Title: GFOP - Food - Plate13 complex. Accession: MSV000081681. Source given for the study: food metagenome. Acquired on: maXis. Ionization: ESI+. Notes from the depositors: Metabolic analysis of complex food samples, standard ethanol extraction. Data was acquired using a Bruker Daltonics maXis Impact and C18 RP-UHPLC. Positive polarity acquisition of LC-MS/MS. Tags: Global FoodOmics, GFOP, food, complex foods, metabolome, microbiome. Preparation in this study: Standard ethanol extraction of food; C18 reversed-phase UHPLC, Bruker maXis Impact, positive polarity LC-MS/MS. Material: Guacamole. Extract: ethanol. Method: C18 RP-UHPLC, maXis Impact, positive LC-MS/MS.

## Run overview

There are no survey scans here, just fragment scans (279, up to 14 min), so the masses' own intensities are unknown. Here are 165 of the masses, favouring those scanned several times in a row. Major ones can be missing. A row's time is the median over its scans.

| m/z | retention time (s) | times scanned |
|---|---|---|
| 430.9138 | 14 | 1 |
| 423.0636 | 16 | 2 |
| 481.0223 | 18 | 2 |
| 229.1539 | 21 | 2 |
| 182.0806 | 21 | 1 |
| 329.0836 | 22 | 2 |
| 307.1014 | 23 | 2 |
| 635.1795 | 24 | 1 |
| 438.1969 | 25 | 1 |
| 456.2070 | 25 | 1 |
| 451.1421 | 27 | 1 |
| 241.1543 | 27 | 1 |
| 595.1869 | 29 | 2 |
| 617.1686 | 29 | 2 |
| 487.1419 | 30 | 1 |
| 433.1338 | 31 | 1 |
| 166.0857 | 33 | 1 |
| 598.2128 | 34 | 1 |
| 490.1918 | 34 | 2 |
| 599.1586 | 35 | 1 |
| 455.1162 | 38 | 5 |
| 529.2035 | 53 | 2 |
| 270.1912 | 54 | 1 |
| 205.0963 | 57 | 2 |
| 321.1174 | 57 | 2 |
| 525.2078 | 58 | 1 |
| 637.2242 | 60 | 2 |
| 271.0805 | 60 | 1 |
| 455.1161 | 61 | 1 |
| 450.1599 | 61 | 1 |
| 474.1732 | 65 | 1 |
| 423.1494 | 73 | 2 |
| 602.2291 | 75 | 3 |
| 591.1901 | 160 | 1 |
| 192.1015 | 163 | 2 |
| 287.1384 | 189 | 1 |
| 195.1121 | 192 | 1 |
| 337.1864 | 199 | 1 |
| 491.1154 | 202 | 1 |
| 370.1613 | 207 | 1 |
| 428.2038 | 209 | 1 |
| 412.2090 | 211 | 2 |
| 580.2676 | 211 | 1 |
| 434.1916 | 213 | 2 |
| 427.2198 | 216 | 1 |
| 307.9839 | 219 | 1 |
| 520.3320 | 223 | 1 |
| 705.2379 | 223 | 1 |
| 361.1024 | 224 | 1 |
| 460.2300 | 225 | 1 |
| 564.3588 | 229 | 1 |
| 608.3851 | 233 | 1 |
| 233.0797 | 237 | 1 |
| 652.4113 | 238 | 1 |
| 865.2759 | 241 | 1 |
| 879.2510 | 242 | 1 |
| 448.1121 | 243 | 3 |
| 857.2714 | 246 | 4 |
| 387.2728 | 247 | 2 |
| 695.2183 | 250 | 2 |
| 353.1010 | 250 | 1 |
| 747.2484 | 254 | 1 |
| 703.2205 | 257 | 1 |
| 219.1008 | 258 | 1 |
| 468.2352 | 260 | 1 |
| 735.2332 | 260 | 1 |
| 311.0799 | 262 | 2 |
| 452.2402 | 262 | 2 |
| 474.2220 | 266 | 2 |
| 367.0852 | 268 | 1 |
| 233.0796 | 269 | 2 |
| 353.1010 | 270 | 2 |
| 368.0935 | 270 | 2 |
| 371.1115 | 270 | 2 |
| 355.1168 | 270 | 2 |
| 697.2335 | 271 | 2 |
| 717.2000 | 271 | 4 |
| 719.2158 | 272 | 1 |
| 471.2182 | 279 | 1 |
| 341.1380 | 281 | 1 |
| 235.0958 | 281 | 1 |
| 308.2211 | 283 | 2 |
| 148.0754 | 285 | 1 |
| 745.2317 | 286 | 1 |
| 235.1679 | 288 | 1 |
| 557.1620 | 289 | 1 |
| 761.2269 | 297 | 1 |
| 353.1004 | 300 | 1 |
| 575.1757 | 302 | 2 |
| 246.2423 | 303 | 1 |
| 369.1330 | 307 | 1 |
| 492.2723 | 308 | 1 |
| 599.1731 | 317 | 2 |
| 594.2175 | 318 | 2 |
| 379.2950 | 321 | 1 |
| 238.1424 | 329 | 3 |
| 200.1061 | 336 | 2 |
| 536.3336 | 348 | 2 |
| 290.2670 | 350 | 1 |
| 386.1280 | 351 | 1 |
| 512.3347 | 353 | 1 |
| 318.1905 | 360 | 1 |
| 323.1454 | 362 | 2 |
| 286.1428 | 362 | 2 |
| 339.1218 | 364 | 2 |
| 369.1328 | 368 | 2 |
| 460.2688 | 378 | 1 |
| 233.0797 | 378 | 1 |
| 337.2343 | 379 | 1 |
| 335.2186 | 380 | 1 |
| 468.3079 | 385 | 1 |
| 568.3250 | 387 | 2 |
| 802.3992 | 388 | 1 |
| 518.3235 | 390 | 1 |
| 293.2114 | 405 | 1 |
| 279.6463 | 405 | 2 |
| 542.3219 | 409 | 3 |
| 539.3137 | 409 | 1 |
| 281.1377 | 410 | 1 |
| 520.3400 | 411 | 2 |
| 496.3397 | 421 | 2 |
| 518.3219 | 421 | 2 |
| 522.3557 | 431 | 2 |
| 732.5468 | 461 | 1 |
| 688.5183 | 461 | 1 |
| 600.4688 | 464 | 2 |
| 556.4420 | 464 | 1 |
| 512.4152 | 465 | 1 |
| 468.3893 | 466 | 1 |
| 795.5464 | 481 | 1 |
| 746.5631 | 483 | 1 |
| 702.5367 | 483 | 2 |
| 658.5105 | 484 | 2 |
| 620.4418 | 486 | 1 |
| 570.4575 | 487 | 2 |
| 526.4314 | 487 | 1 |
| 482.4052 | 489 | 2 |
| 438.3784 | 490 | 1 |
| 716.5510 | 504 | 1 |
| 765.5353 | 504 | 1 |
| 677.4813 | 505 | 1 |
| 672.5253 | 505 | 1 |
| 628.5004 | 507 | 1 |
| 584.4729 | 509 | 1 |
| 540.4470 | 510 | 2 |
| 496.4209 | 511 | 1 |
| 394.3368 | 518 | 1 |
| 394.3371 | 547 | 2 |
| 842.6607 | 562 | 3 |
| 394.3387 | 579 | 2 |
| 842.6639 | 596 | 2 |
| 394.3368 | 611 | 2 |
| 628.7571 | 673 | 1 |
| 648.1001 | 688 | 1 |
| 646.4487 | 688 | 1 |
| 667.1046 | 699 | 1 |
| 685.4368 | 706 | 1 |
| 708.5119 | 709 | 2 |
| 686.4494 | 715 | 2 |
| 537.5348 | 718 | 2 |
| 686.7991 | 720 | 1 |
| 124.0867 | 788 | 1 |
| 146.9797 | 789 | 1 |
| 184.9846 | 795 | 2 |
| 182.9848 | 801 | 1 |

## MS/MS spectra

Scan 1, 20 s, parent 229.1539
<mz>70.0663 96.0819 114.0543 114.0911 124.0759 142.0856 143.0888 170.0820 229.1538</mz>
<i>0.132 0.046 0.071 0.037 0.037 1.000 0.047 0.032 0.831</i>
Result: [M]+ of C11H21N2O3; best candidate, uncertain: Tmap, CC(C(=O)N1CCCC1C(=O)[O-])[N+](C)(C)C.
Candidates, with the chance of each: Tmap, CC(C(=O)N1CCCC1C(=O)[O-])[N+](C)(C)C as [M]+, p=0.69; C[N+](C)(C)CCC(=O)N1CCCC1C(=O)O as [M]+ (in silico), p=0.03; not listed, p=0.28
Peaks: 229.1538 = C11H21N2O3+ precursor; 142.0856 = C7H12NO2+; 114.0543 = C5H8NO2+

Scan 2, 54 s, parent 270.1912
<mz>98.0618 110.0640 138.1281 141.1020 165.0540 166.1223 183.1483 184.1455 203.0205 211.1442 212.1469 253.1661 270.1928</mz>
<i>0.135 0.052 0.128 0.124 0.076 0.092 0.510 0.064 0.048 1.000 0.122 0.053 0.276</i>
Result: Tentatively cyclo(L-Leu-Arg), CC(C)CC1NC(=O)C(CCCNC(=N)N)NC1=O or a related isomer (C12H23N5O2, [M+H]+). Likely class: Carboxylic acids and derivatives.
Candidates for C12H23N5O2 [M+H]+, with the chance of each: cyclo(L-Leu-Arg), CC(C)CC1NC(=O)C(CCCNC(=N)N)NC1=O, p=0.36; CCC(C)C1NC(=O)C(CCCNC(=N)N)NC1=O (in silico), p=0.08; not listed, p=0.56
Peaks: 270.1928 = C12H24N5O2+ precursor; 253.1661 = C12H21N4O2+; 211.1442 = C11H19N2O2+; 183.1483 = C10H19N2O+; 166.1223 = C10H16NO+; 141.1020 = C7H13N2O+; 138.1281 = C9H16N+

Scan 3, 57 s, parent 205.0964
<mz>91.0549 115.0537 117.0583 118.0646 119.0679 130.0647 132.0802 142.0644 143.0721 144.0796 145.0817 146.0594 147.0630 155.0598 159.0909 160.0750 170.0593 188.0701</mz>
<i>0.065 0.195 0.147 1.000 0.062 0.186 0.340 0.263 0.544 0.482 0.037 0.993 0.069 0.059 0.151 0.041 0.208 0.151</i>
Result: Putatively Tryptophan (C11H12N2O2, [M+H]+): NC(Cc1c[nH]c2ccccc12)C(=O)O.
Peaks: 188.0701 = C11H10NO2+; 170.0593 = C11H8NO+; 159.0909 = C10H11N2+ tryptophan immonium; 146.0594 = C9H8NO+; 144.0796 = C10H10N+; 143.0721 = C10H9N+•; 142.0644 = C10H8N+; 132.0802 = C9H10N+ (piece *Cc1c[nH]c2ccccc12); 130.0647 = C9H8N+ indolylmethyl (quinolinium); 118.0646 = C8H8N+ (piece *c1c[nH]c2ccccc12); 115.0537 = C9H7+; 91.0549 = C7H7+

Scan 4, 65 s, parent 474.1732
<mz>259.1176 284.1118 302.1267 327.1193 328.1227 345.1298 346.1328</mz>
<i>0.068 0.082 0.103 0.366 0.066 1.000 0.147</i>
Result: [M+H]+ of C20H23N7O7, probably Folinic acid, Nc1nc(=O)c2c([nH]1)NCC(CNc1ccc(C(=O)NC(CCC(=O)O)C(=O)O)cc1)N2C=O. Likely class: Carboxylic acids and derivatives.
Candidates for C20H23N7O7 [M+H]+, with the chance of each: Folinic acid, Nc1nc(=O)c2c([nH]1)NCC(CNc1ccc(C(=O)NC(CCC(=O)O)C(=O)O)cc1)N2C=O, p=0.75; CN1C(=O)c2nc(N)nc(=O)n2CC1CNc1ccc(C(=O)NC(CCC(=O)O)C(=O)O)cc1, p=0.05; 10-Formyltetrahydrofolate, Nc1nc2c(c(=O)[nH]1)NC(CN(C=O)c1ccc(C(=O)NC(CCC(=O)O)C(=O)O)cc1)CN2, p=0.03; not listed, p=0.17
Peaks: 345.1298 = C15H17N6O4+

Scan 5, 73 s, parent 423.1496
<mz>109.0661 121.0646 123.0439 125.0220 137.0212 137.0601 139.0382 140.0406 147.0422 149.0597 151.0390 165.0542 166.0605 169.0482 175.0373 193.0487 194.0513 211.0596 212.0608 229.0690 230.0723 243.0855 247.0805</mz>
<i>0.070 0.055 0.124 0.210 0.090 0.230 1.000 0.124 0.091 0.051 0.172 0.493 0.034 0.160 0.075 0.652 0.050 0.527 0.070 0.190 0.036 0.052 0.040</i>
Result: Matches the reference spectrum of lamalbid. Formula C17H26O12, ion [M+H]+, structure COC(=O)C1=COC(OC2OC(CO)C(O)C(O)C2O)C2C1C(O)C(O)C2(C)O. No standard was run, so an isomer is possible.
Peaks: 247.0805 = C10H15O7+; 243.0855 = C11H15O6+; 229.0690 = C10H13O6+; 211.0596 = C10H11O5+; 193.0487 = C10H9O4+; 175.0373 = C10H7O3+; 169.0482 = C8H9O4+; 165.0542 = C9H9O3+; 151.0390 = C8H7O3+; 149.0597 = C9H9O2+; 139.0382 = C7H7O3+; 137.0601 = C8H9O2+; 125.0220 = C6H5O3+; 123.0439 = C7H7O2+; 121.0646 = C8H9O+

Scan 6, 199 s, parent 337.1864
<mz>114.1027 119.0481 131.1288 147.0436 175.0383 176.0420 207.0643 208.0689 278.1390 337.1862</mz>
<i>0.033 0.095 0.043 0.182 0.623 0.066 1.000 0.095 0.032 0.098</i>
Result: [M+H]+ of C16H24N4O4: Sinapoylagmatine, COc1cc(C=CC(=O)NCCCCN=C(N)N)cc(OC)c1O, or an isomer much like it.
Candidates for C16H24N4O4 [M+H]+, with the chance of each: Sinapoylagmatine, COc1cc(C=CC(=O)NCCCCN=C(N)N)cc(OC)c1O, p=0.44; not listed, p=0.56
Peaks: 337.1862 = C16H25N4O4+ precursor; 207.0643 = C11H11O4+; 175.0383 = C10H7O3+; 147.0436 = C9H7O2+; 131.1288 = C5H15N4+; 119.0481 = C8H7O+

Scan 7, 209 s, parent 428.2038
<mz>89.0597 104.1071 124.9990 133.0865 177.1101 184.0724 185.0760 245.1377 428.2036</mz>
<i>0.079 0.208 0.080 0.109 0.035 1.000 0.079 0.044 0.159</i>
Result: Probably LPC 9:1;O2, C17H34NO9P, as [M+H]+.
Peaks: 428.2036 = C17H35NO9P+ precursor; 245.1377 = C12H21O5+; 184.0724 = C5H15NO4P+; 133.0865 = C6H13O3+; 124.9990 = C2H6O4P+; 104.1071 = C5H14NO+; 89.0597 = C4H9O2+

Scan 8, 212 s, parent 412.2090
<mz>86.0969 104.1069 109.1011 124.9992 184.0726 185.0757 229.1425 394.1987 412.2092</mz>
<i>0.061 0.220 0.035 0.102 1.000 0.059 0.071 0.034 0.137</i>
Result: A weak lead: LPC 9:1;O, C17H34NO8P, [M+H]+.
Peaks: 412.2092 = C17H35NO8P+ precursor; 229.1425 = C12H21O4+; 184.0726 = C5H15NO4P+; 124.9992 = C2H6O4P+; 104.1069 = C5H14NO+; 86.0969 = C5H12N+

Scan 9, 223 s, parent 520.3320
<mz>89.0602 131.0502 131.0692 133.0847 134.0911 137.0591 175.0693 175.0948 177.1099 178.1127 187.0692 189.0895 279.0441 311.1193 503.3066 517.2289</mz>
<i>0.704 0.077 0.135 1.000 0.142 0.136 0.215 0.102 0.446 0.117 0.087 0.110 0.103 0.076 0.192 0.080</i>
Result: C22H46O12, seen as [M+NH4]+; assigned to undecaethylene glycol, OCCOCCOCCOCCOCCOCCOCCOCCOCCOCCOCCO. Likely class: Organooxygen compounds.
Candidates for C22H46O12 [M+NH4]+, with the chance of each: undecaethylene glycol, OCCOCCOCCOCCOCCOCCOCCOCCOCCOCCOCCO, p=0.92; not listed, p=0.08
Peaks: 503.3066 = C22H47O12+; 189.0895 = C12H13O2+; 175.0948 = C8H15O4+; 137.0591 = C8H9O2+; 133.0847 = C6H13O3+ (piece *CCOCCOCCO); 131.0692 = C6H11O3+; 89.0602 = C4H9O2+ (piece *CCOCCO)

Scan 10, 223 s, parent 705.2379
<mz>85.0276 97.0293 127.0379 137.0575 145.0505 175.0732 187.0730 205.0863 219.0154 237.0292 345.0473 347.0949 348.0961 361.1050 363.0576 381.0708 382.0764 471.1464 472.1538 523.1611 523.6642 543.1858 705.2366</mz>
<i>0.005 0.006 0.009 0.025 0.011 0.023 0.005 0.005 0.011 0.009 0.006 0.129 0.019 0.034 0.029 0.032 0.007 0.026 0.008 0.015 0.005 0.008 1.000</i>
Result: Tentatively COc1cc(C2OCC3C(c4ccc(OC5OC(COC6OC(CO)C(O)C(O)C6O)C(O)C(O)C5O)c(OC)c4)OCC23)ccc1O or a related isomer (C32H42O16, [M+Na]+). Likely class: Lignan glycosides.
Peaks: 705.2366 = C32H42NaO16+ precursor; 175.0732 = C9H12NaO2+; 137.0575 = C6H10NaO2+; 127.0379 = C6H7O3+

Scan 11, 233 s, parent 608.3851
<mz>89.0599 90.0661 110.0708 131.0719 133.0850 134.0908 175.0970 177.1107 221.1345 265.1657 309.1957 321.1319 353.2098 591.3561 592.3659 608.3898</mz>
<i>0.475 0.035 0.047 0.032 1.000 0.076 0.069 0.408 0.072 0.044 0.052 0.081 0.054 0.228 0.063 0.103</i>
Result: [M+NH4]+ of C26H54O14. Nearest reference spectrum HO-PEG13-OH, OCCOCCOCCOCCOCCOCCOCCOCCOCCOCCOCCOCCOCCO; the fit is partial, so an isomer is as likely.
Peaks: 608.3898 = C26H58NO14+ precursor; 177.1107 = C8H17O4+; 133.0850 = C6H13O3+; 89.0599 = C4H9O2+

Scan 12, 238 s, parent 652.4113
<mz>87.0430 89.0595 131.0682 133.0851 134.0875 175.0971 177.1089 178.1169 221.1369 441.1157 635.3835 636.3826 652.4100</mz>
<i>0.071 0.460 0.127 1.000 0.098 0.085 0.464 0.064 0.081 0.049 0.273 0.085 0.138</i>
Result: [M+NH4]+ of C28H58O15, probably HO-PEG14-OH, OCCOCCOCCOCCOCCOCCOCCOCCOCCOCCOCCOCCOCCOCCO. Likely class: Organooxygen compounds.
Candidates for C28H58O15 [M+NH4]+, with the chance of each: HO-PEG14-OH, OCCOCCOCCOCCOCCOCCOCCOCCOCCOCCOCCOCCOCCOCCO, p=0.86; not listed, p=0.14
Peaks: 652.4100 = C28H62NO15+ precursor; 636.3826 = C27H58NO15+; 635.3835 = C28H59O15+; 221.1369 = C10H21O5+ (piece *CCOCCOCCOCCOCCO); 175.0971 = C8H15O4+; 133.0851 = C6H13O3+ (piece *CCOCCOCCO); 89.0595 = C4H9O2+ (piece *CCOCCO); 87.0430 = C4H7O2+

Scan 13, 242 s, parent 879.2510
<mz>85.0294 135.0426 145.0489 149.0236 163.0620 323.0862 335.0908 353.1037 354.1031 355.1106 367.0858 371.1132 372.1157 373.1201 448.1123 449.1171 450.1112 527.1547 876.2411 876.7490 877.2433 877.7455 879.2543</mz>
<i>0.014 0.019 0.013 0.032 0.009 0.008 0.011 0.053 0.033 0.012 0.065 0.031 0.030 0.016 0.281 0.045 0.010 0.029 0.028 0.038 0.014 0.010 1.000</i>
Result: Tentatively O=C(c1ccc2c(c1)OCO2)C1COC(c2ccc3c(c2)OCO3)C1COC1OC(CO)C(OC2OC(CO)C(OC3OC(CO)C(O)C(O)C3O)C(O)C2O)C(O)C1O or a related isomer (C38H48O22, [M+Na]+). Another ion of the same compound would help confirm this.
Peaks: 879.2543 = C38H48NaO22+ precursor; 354.1031 = C27H14O+•; 353.1037 = C11H22NaO11+; 149.0236 = C8H5O3+; 145.0489 = C6H9O4+

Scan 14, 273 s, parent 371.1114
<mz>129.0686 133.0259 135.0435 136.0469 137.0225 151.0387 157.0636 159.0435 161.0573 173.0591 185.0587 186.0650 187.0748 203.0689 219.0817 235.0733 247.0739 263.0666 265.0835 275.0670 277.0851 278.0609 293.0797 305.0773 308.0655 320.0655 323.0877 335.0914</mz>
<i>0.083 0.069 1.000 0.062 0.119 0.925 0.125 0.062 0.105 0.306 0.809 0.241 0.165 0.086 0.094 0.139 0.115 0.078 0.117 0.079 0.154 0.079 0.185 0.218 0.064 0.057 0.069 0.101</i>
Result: Tentatively Oc1c(C2OCC3C(c4ccc5c(c4)OCO5)OCC23)ccc2c1OCO2 or a related isomer (C20H18O7, [M+H]+). Likely class: Furanoid lignans.
Peaks: 335.0914 = C20H15O5+; 293.0797 = C18H13O4+; 277.0851 = C18H13O3+; 265.0835 = C17H13O3+; 247.0739 = C17H11O2+; 235.0733 = C16H11O2+; 203.0689 = C12H11O3+; 187.0748 = C12H11O2+; 185.0587 = C12H9O2+; 173.0591 = C11H9O2+; 159.0435 = C10H7O2+; 157.0636 = C11H9O+; 151.0387 = C8H7O3+; 137.0225 = C7H5O3+; 135.0435 = C8H7O2+; 129.0686 = C10H9+

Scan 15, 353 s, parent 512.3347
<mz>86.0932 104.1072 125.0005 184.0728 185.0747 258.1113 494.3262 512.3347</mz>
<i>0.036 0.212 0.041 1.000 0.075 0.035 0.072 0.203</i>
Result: A weak lead: LPC 16:0;O, C24H50NO8P, [M+H]+.
Peaks: 512.3347 = C24H51NO8P+ precursor; 184.0728 = C5H15NO4P+; 125.0005 = C2H6O4P+; 104.1072 = C5H14NO+

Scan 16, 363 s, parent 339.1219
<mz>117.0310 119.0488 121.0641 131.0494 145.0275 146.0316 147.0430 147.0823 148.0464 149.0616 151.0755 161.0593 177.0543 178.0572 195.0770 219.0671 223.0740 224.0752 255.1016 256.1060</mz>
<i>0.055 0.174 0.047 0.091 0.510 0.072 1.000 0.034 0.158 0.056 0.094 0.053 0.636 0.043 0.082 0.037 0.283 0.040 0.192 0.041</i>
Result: [M+H]+, C20H18O5, COc1cc(C=CC(=O)CC(=O)C=Cc2ccc(O)cc2)ccc1O, Demethoxycurcumin [level 2]. (Phenylpropanoids and polyketides > Diarylheptanoids).
Peaks: 255.1016 = C16H15O3+; 223.0740 = C15H11O2+; 177.0543 = C10H9O3+ feruloyl acylium; 161.0593 = C10H9O2+ (piece *CC(=O)C=Cc1ccc(O)cc1); 151.0755 = C9H11O2+; 147.0430 = C9H7O2+ coumaroyl acylium; 145.0275 = C9H5O2+; 131.0494 = C9H7O+; 121.0641 = C8H9O+ (piece *C=Cc1ccc(O)cc1); 119.0488 = C8H7O+ (piece *C=Cc1ccc(O)cc1)

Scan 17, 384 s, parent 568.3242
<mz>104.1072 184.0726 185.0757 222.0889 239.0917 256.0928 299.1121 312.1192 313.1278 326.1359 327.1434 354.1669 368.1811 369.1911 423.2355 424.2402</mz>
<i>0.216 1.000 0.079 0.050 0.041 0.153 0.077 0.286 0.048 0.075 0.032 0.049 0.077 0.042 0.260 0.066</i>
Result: A weak lead: PC 18:1;O2, C26H50NO10P, [M+H]+.
Peaks: 423.2355 = C23H35O7+; 368.1811 = C15H31NO7P+; 354.1669 = C14H29NO7P+; 326.1359 = C12H25NO7P+; 312.1192 = C11H23NO7P+; 299.1121 = C14H19O7+; 256.0928 = C8H19NO6P+; 239.0917 = C12H15O5+; 222.0889 = C8H17NO4P+; 184.0726 = C5H15NO4P+; 104.1072 = C5H14NO+

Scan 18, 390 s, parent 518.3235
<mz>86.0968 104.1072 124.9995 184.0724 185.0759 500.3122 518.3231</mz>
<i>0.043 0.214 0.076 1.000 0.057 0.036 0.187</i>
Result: Lipid: LPC 18:3 (C26H48NO7P, [M+H]+). Double-bond position and branching are not determined.
Peaks: 518.3231 = C26H49NO7P+ precursor; 184.0724 = C5H15NO4P+; 124.9995 = C2H6O4P+; 104.1072 = C5H14NO+; 86.0968 = C5H12N+

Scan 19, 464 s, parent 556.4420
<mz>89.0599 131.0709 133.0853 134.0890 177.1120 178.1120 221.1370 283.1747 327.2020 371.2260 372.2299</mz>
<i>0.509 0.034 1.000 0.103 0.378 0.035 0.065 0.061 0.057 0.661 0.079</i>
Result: Likely Octaethylene glycol monododecyl ether, CCCCCCCCCCCCOCCOCCOCCOCCOCCOCCOCCOCCO or a close isomer (C28H58O9, [M+NH4]+). Likely class: Organooxygen compounds.
Peaks: 371.2260 = C16H35O9+; 327.2020 = C14H31O8+; 283.1747 = C12H27O7+; 221.1370 = C10H21O5+; 177.1120 = C8H17O4+; 133.0853 = C6H13O3+; 89.0599 = C4H9O2+

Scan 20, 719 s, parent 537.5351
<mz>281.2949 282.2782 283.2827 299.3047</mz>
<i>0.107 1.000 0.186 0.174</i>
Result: Tentatively N-[2-(hexadecanoylamino)ethyl]hexadecanamide, CCCCCCCCCCCCCCCC(=O)NCCNC(=O)CCCCCCCCCCCCCCC or a related isomer (C34H68N2O2, [M+H]+). Likely class: Fatty Acyls.
Peaks: 299.3047 = C18H39N2O+; 282.2782 = C18H36NO+; 281.2949 = C18H37N2+

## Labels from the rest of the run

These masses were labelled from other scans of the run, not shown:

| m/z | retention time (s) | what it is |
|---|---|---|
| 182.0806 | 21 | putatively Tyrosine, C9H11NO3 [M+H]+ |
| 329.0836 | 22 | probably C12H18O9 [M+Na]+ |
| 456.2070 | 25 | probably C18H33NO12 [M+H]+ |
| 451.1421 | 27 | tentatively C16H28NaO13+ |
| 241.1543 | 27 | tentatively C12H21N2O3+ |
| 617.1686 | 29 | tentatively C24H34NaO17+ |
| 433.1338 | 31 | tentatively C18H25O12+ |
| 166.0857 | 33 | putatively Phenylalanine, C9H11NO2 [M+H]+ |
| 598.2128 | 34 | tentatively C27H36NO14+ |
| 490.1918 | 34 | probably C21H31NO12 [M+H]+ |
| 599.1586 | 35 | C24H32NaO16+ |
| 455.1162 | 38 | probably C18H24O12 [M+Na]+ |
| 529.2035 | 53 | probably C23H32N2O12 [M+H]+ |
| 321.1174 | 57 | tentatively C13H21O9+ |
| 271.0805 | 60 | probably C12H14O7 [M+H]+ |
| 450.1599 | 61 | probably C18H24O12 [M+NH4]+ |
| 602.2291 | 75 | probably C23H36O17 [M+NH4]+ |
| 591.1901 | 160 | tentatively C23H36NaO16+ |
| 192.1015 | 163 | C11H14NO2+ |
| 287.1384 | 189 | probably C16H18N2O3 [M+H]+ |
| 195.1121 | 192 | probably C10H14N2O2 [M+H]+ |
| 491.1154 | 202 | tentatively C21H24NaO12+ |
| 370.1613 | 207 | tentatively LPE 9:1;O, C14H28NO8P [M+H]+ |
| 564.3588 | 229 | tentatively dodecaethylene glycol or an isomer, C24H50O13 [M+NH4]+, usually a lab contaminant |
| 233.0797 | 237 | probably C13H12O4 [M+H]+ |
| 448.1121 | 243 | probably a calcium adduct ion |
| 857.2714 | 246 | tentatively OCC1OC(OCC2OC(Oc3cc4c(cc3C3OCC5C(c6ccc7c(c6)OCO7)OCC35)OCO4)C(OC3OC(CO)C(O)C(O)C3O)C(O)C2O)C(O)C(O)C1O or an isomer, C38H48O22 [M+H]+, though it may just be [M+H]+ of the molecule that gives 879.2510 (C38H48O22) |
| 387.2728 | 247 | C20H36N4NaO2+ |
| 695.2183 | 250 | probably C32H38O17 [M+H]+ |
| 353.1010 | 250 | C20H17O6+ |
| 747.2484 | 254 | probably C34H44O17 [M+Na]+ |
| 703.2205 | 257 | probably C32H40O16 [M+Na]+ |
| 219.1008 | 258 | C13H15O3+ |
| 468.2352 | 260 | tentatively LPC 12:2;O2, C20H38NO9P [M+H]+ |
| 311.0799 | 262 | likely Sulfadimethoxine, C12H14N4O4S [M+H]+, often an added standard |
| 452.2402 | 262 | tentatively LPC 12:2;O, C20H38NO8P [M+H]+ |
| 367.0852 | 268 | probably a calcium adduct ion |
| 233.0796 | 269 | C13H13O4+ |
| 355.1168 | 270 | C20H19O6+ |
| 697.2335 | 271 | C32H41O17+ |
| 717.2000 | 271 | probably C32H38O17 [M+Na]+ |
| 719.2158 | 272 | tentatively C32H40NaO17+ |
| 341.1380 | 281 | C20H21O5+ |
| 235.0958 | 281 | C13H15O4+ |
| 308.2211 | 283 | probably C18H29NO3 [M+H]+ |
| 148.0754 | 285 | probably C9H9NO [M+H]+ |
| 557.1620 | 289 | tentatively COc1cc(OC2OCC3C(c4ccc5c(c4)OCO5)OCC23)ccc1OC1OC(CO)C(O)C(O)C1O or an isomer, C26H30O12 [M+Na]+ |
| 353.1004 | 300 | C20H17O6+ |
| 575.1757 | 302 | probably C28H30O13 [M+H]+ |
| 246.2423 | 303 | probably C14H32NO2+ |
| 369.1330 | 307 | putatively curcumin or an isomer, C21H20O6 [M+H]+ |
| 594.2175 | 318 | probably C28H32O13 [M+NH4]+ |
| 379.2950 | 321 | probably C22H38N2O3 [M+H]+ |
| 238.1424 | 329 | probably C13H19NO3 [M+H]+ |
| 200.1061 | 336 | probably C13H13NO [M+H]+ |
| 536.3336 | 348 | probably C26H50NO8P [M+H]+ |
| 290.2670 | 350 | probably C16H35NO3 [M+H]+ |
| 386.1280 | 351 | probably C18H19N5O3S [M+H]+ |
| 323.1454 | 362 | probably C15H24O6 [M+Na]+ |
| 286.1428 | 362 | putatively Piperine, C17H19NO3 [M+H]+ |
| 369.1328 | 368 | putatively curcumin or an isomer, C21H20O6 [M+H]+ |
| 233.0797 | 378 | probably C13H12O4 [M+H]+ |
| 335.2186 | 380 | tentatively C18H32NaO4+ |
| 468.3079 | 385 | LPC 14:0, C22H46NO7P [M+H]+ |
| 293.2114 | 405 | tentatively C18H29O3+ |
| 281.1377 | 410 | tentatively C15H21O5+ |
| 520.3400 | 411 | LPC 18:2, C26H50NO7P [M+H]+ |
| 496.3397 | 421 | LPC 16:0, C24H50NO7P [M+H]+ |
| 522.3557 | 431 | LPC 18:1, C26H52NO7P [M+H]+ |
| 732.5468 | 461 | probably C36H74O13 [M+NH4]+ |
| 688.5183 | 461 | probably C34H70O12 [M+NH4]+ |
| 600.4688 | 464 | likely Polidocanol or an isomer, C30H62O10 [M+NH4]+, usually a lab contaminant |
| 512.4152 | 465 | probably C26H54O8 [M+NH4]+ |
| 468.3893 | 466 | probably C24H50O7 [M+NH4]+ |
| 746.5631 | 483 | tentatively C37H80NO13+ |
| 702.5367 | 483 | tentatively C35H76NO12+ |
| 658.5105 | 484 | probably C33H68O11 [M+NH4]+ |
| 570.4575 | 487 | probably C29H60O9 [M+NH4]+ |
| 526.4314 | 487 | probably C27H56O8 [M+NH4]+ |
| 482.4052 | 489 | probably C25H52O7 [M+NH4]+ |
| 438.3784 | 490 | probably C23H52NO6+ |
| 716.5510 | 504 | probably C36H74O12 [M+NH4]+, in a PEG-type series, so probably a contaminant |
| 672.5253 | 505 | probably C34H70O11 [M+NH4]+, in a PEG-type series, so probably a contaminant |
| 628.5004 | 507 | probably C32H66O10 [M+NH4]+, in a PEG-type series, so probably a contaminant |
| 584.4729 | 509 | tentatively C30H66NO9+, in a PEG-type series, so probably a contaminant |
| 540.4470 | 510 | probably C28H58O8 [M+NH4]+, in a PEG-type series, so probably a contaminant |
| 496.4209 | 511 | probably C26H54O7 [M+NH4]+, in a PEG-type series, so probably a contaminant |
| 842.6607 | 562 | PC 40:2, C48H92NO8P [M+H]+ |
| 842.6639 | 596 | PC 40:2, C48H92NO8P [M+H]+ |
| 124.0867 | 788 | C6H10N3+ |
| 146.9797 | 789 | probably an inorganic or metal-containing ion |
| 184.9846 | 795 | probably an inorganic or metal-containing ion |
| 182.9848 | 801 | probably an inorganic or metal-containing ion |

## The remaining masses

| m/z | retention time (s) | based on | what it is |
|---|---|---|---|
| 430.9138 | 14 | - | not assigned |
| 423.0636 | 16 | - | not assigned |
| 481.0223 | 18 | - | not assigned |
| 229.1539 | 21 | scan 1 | tentatively Tmap, C11H21N2O3 [M]+ |
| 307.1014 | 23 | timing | probably [M+H]+ of the molecule that gives 329.0836 (C12H18O9) |
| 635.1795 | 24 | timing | probably [2M+Na]+ of the molecule that gives 329.0836 (C12H18O9) |
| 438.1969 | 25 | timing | probably [M+H-H2O]+ of the molecule that gives 456.2070 (C18H33NO12) |
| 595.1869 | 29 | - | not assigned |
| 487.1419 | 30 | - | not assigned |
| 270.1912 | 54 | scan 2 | tentatively cyclo(L-Leu-Arg) or an isomer, C12H23N5O2 [M+H]+ |
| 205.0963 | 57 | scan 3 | putatively Tryptophan, C11H12N2O2 [M+H]+ |
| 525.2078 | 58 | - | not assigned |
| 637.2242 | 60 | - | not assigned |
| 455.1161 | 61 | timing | probably [M+Na]+ of the molecule that gives 450.1599 (C18H24O12) |
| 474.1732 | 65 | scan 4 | likely Folinic acid, C20H23N7O7 [M+H]+ |
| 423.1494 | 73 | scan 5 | putatively lamalbid or an isomer, C17H26O12 [M+H]+ |
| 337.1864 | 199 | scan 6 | Sinapoylagmatine or an isomer, C16H24N4O4 [M+H]+ |
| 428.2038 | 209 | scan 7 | likely LPC 9:1;O2, C17H34NO9P [M+H]+ |
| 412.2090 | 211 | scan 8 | tentatively LPC 9:1;O, C17H34NO8P [M+H]+ |
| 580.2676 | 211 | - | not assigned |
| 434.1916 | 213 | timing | probably [M+Na]+ of the molecule that gives 412.2090 (tentatively LPC 9:1;O) |
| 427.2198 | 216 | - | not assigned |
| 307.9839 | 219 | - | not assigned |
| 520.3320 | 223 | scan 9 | undecaethylene glycol, C22H46O12 [M+NH4]+, usually a lab contaminant |
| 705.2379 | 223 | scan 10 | tentatively COc1cc(C2OCC3C(c4ccc(OC5OC(COC6OC(CO)C(O)C(O)C6O)C(O)C(O)C5O)c(OC)c4)OCC23)ccc1O or an isomer, C32H42O16 [M+Na]+ |
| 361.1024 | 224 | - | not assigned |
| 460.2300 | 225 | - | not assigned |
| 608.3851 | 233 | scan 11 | tentatively HO-PEG13-OH or an isomer, C26H54O14 [M+NH4]+, usually a lab contaminant |
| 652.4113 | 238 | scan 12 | likely HO-PEG14-OH, C28H58O15 [M+NH4]+, usually a lab contaminant |
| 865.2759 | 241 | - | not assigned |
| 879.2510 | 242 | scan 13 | tentatively O=C(c1ccc2c(c1)OCO2)C1COC(c2ccc3c(c2)OCO3)C1COC1OC(CO)C(OC2OC(CO)C(OC3OC(CO)C(O)C(O)C3O)C(O)C2O)C(O)C1O or an isomer, C38H48O22 [M+Na]+ |
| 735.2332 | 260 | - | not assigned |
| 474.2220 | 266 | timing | probably [M+Na]+ of the molecule that gives 452.2402 (tentatively LPC 12:2;O) |
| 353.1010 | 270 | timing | probably [M+H-H2O]+ of the molecule that gives 371.1115 (C20H18O7) |
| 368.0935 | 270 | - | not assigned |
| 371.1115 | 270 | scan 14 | tentatively Oc1c(C2OCC3C(c4ccc5c(c4)OCO5)OCC23)ccc2c1OCO2 or an isomer, C20H18O7 [M+H]+ |
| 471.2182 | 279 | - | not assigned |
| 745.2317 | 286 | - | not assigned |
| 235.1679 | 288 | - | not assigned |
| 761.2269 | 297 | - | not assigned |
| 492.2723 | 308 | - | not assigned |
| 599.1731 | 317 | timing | probably [M+Na]+ of the molecule that gives 594.2175 (C28H32O13) |
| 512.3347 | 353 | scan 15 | tentatively LPC 16:0;O, C24H50NO8P [M+H]+ |
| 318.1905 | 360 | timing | probably [M+NH4]+ of the molecule that gives 323.1454 (C15H24O6) |
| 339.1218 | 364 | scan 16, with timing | putatively Demethoxycurcumin, C20H18O5 [M+H]+, though it may just be [M+K]+ of the molecule that gives 323.1454 (C15H24O6) |
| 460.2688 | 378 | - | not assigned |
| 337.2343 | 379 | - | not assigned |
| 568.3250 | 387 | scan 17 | tentatively PC 18:1;O2, C26H50NO10P [M+H]+ |
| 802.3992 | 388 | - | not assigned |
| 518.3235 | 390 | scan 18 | LPC 18:3, C26H48NO7P [M+H]+ |
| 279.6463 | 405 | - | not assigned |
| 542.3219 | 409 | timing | probably [M+Na]+ of the molecule that gives 520.3400 (LPC 18:2) |
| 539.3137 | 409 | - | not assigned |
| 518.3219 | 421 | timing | probably [M+Na]+ of the molecule that gives 496.3397 (LPC 16:0) |
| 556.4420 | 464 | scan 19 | likely Octaethylene glycol monododecyl ether or an isomer, C28H58O9 [M+NH4]+, usually a lab contaminant |
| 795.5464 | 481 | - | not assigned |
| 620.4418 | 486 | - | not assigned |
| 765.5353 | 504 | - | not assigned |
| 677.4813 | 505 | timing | probably [M+Na]+ of the molecule that gives 672.5253 (C34H70O11), in a PEG-type series, so probably a contaminant |
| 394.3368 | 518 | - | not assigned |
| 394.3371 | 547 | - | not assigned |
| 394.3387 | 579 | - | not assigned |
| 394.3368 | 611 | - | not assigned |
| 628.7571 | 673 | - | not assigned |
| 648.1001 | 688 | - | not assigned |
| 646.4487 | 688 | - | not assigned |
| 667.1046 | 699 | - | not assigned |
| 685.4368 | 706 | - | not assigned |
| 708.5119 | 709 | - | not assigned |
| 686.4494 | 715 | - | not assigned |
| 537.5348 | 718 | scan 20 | tentatively N-[2-(hexadecanoylamino)ethyl]hexadecanamide or an isomer, C34H68N2O2 [M+H]+, usually a lab contaminant |
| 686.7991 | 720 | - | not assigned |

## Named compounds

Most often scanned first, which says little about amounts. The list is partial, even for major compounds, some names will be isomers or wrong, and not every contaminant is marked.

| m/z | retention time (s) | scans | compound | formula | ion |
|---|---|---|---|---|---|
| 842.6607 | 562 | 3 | PC 40:2 | C48H92NO8P | [M+H]+ |
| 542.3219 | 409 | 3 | LPC 18:2 | C26H50NO7P | probably [M+Na]+ |
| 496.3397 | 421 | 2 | LPC 16:0 | C24H50NO7P | [M+H]+ |
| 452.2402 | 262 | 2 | tentatively LPC 12:2;O | C20H38NO8P | [M+H]+ |
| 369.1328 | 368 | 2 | putatively curcumin or an isomer | C21H20O6 | [M+H]+ |
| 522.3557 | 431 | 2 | LPC 18:1 | C26H52NO7P | [M+H]+ |
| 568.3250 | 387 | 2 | tentatively PC 18:1;O2 | C26H50NO10P | [M+H]+ |
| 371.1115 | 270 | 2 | tentatively Oc1c(C2OCC3C(c4ccc5c(c4)OCO5)OCC23)ccc2c1OCO2 or an isomer | C20H18O7 | [M+H]+ |
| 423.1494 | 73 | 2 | putatively lamalbid or an isomer | C17H26O12 | [M+H]+ |
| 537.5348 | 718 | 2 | tentatively N-[2-(hexadecanoylamino)ethyl]hexadecanamide or an isomer, usually a lab contaminant | C34H68N2O2 | [M+H]+ |
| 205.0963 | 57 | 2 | putatively Tryptophan | C11H12N2O2 | [M+H]+ |
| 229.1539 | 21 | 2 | tentatively Tmap | C11H21N2O3 | [M]+ |
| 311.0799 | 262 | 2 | likely Sulfadimethoxine, often an added standard | C12H14N4O4S | [M+H]+ |
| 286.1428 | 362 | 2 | putatively Piperine | C17H19NO3 | [M+H]+ |
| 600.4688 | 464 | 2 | likely Polidocanol or an isomer, usually a lab contaminant | C30H62O10 | [M+NH4]+ |
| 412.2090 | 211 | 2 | tentatively LPC 9:1;O | C17H34NO8P | [M+H]+ |
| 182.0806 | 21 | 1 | putatively Tyrosine | C9H11NO3 | [M+H]+ |
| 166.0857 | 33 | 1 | putatively Phenylalanine | C9H11NO2 | [M+H]+ |
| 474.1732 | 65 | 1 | likely Folinic acid | C20H23N7O7 | [M+H]+ |
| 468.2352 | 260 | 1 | tentatively LPC 12:2;O2 | C20H38NO9P | [M+H]+ |
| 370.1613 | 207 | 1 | tentatively LPE 9:1;O | C14H28NO8P | [M+H]+ |
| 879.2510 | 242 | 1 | tentatively O=C(c1ccc2c(c1)OCO2)C1COC(c2ccc3c(c2)OCO3)C1COC1OC(CO)C(OC2OC(CO)C(OC3OC(CO)C(O)C(O)C3O)C(O)C2O)C(O)C1O or an isomer | C38H48O22 | [M+Na]+ |
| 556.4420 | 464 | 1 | likely Octaethylene glycol monododecyl ether or an isomer, usually a lab contaminant | C28H58O9 | [M+NH4]+ |
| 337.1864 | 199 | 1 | Sinapoylagmatine or an isomer | C16H24N4O4 | [M+H]+ |
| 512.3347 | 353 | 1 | tentatively LPC 16:0;O | C24H50NO8P | [M+H]+ |
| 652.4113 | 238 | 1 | likely HO-PEG14-OH, usually a lab contaminant | C28H58O15 | [M+NH4]+ |
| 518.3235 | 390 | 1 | LPC 18:3 | C26H48NO7P | [M+H]+ |
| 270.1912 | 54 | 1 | tentatively cyclo(L-Leu-Arg) or an isomer | C12H23N5O2 | [M+H]+ |
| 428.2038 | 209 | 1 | likely LPC 9:1;O2 | C17H34NO9P | [M+H]+ |
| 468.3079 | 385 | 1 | LPC 14:0 | C22H46NO7P | [M+H]+ |
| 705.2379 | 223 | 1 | tentatively COc1cc(C2OCC3C(c4ccc(OC5OC(COC6OC(CO)C(O)C(O)C6O)C(O)C(O)C5O)c(OC)c4)OCC23)ccc1O or an isomer | C32H42O16 | [M+Na]+ |
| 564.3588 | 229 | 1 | tentatively dodecaethylene glycol or an isomer, usually a lab contaminant | C24H50O13 | [M+NH4]+ |
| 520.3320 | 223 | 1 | undecaethylene glycol, usually a lab contaminant | C22H46O12 | [M+NH4]+ |
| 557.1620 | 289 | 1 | tentatively COc1cc(OC2OCC3C(c4ccc5c(c4)OCO5)OCC23)ccc1OC1OC(CO)C(O)C(O)C1O or an isomer | C26H30O12 | [M+Na]+ |
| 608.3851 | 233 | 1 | tentatively HO-PEG13-OH or an isomer, usually a lab contaminant | C26H54O14 | [M+NH4]+ |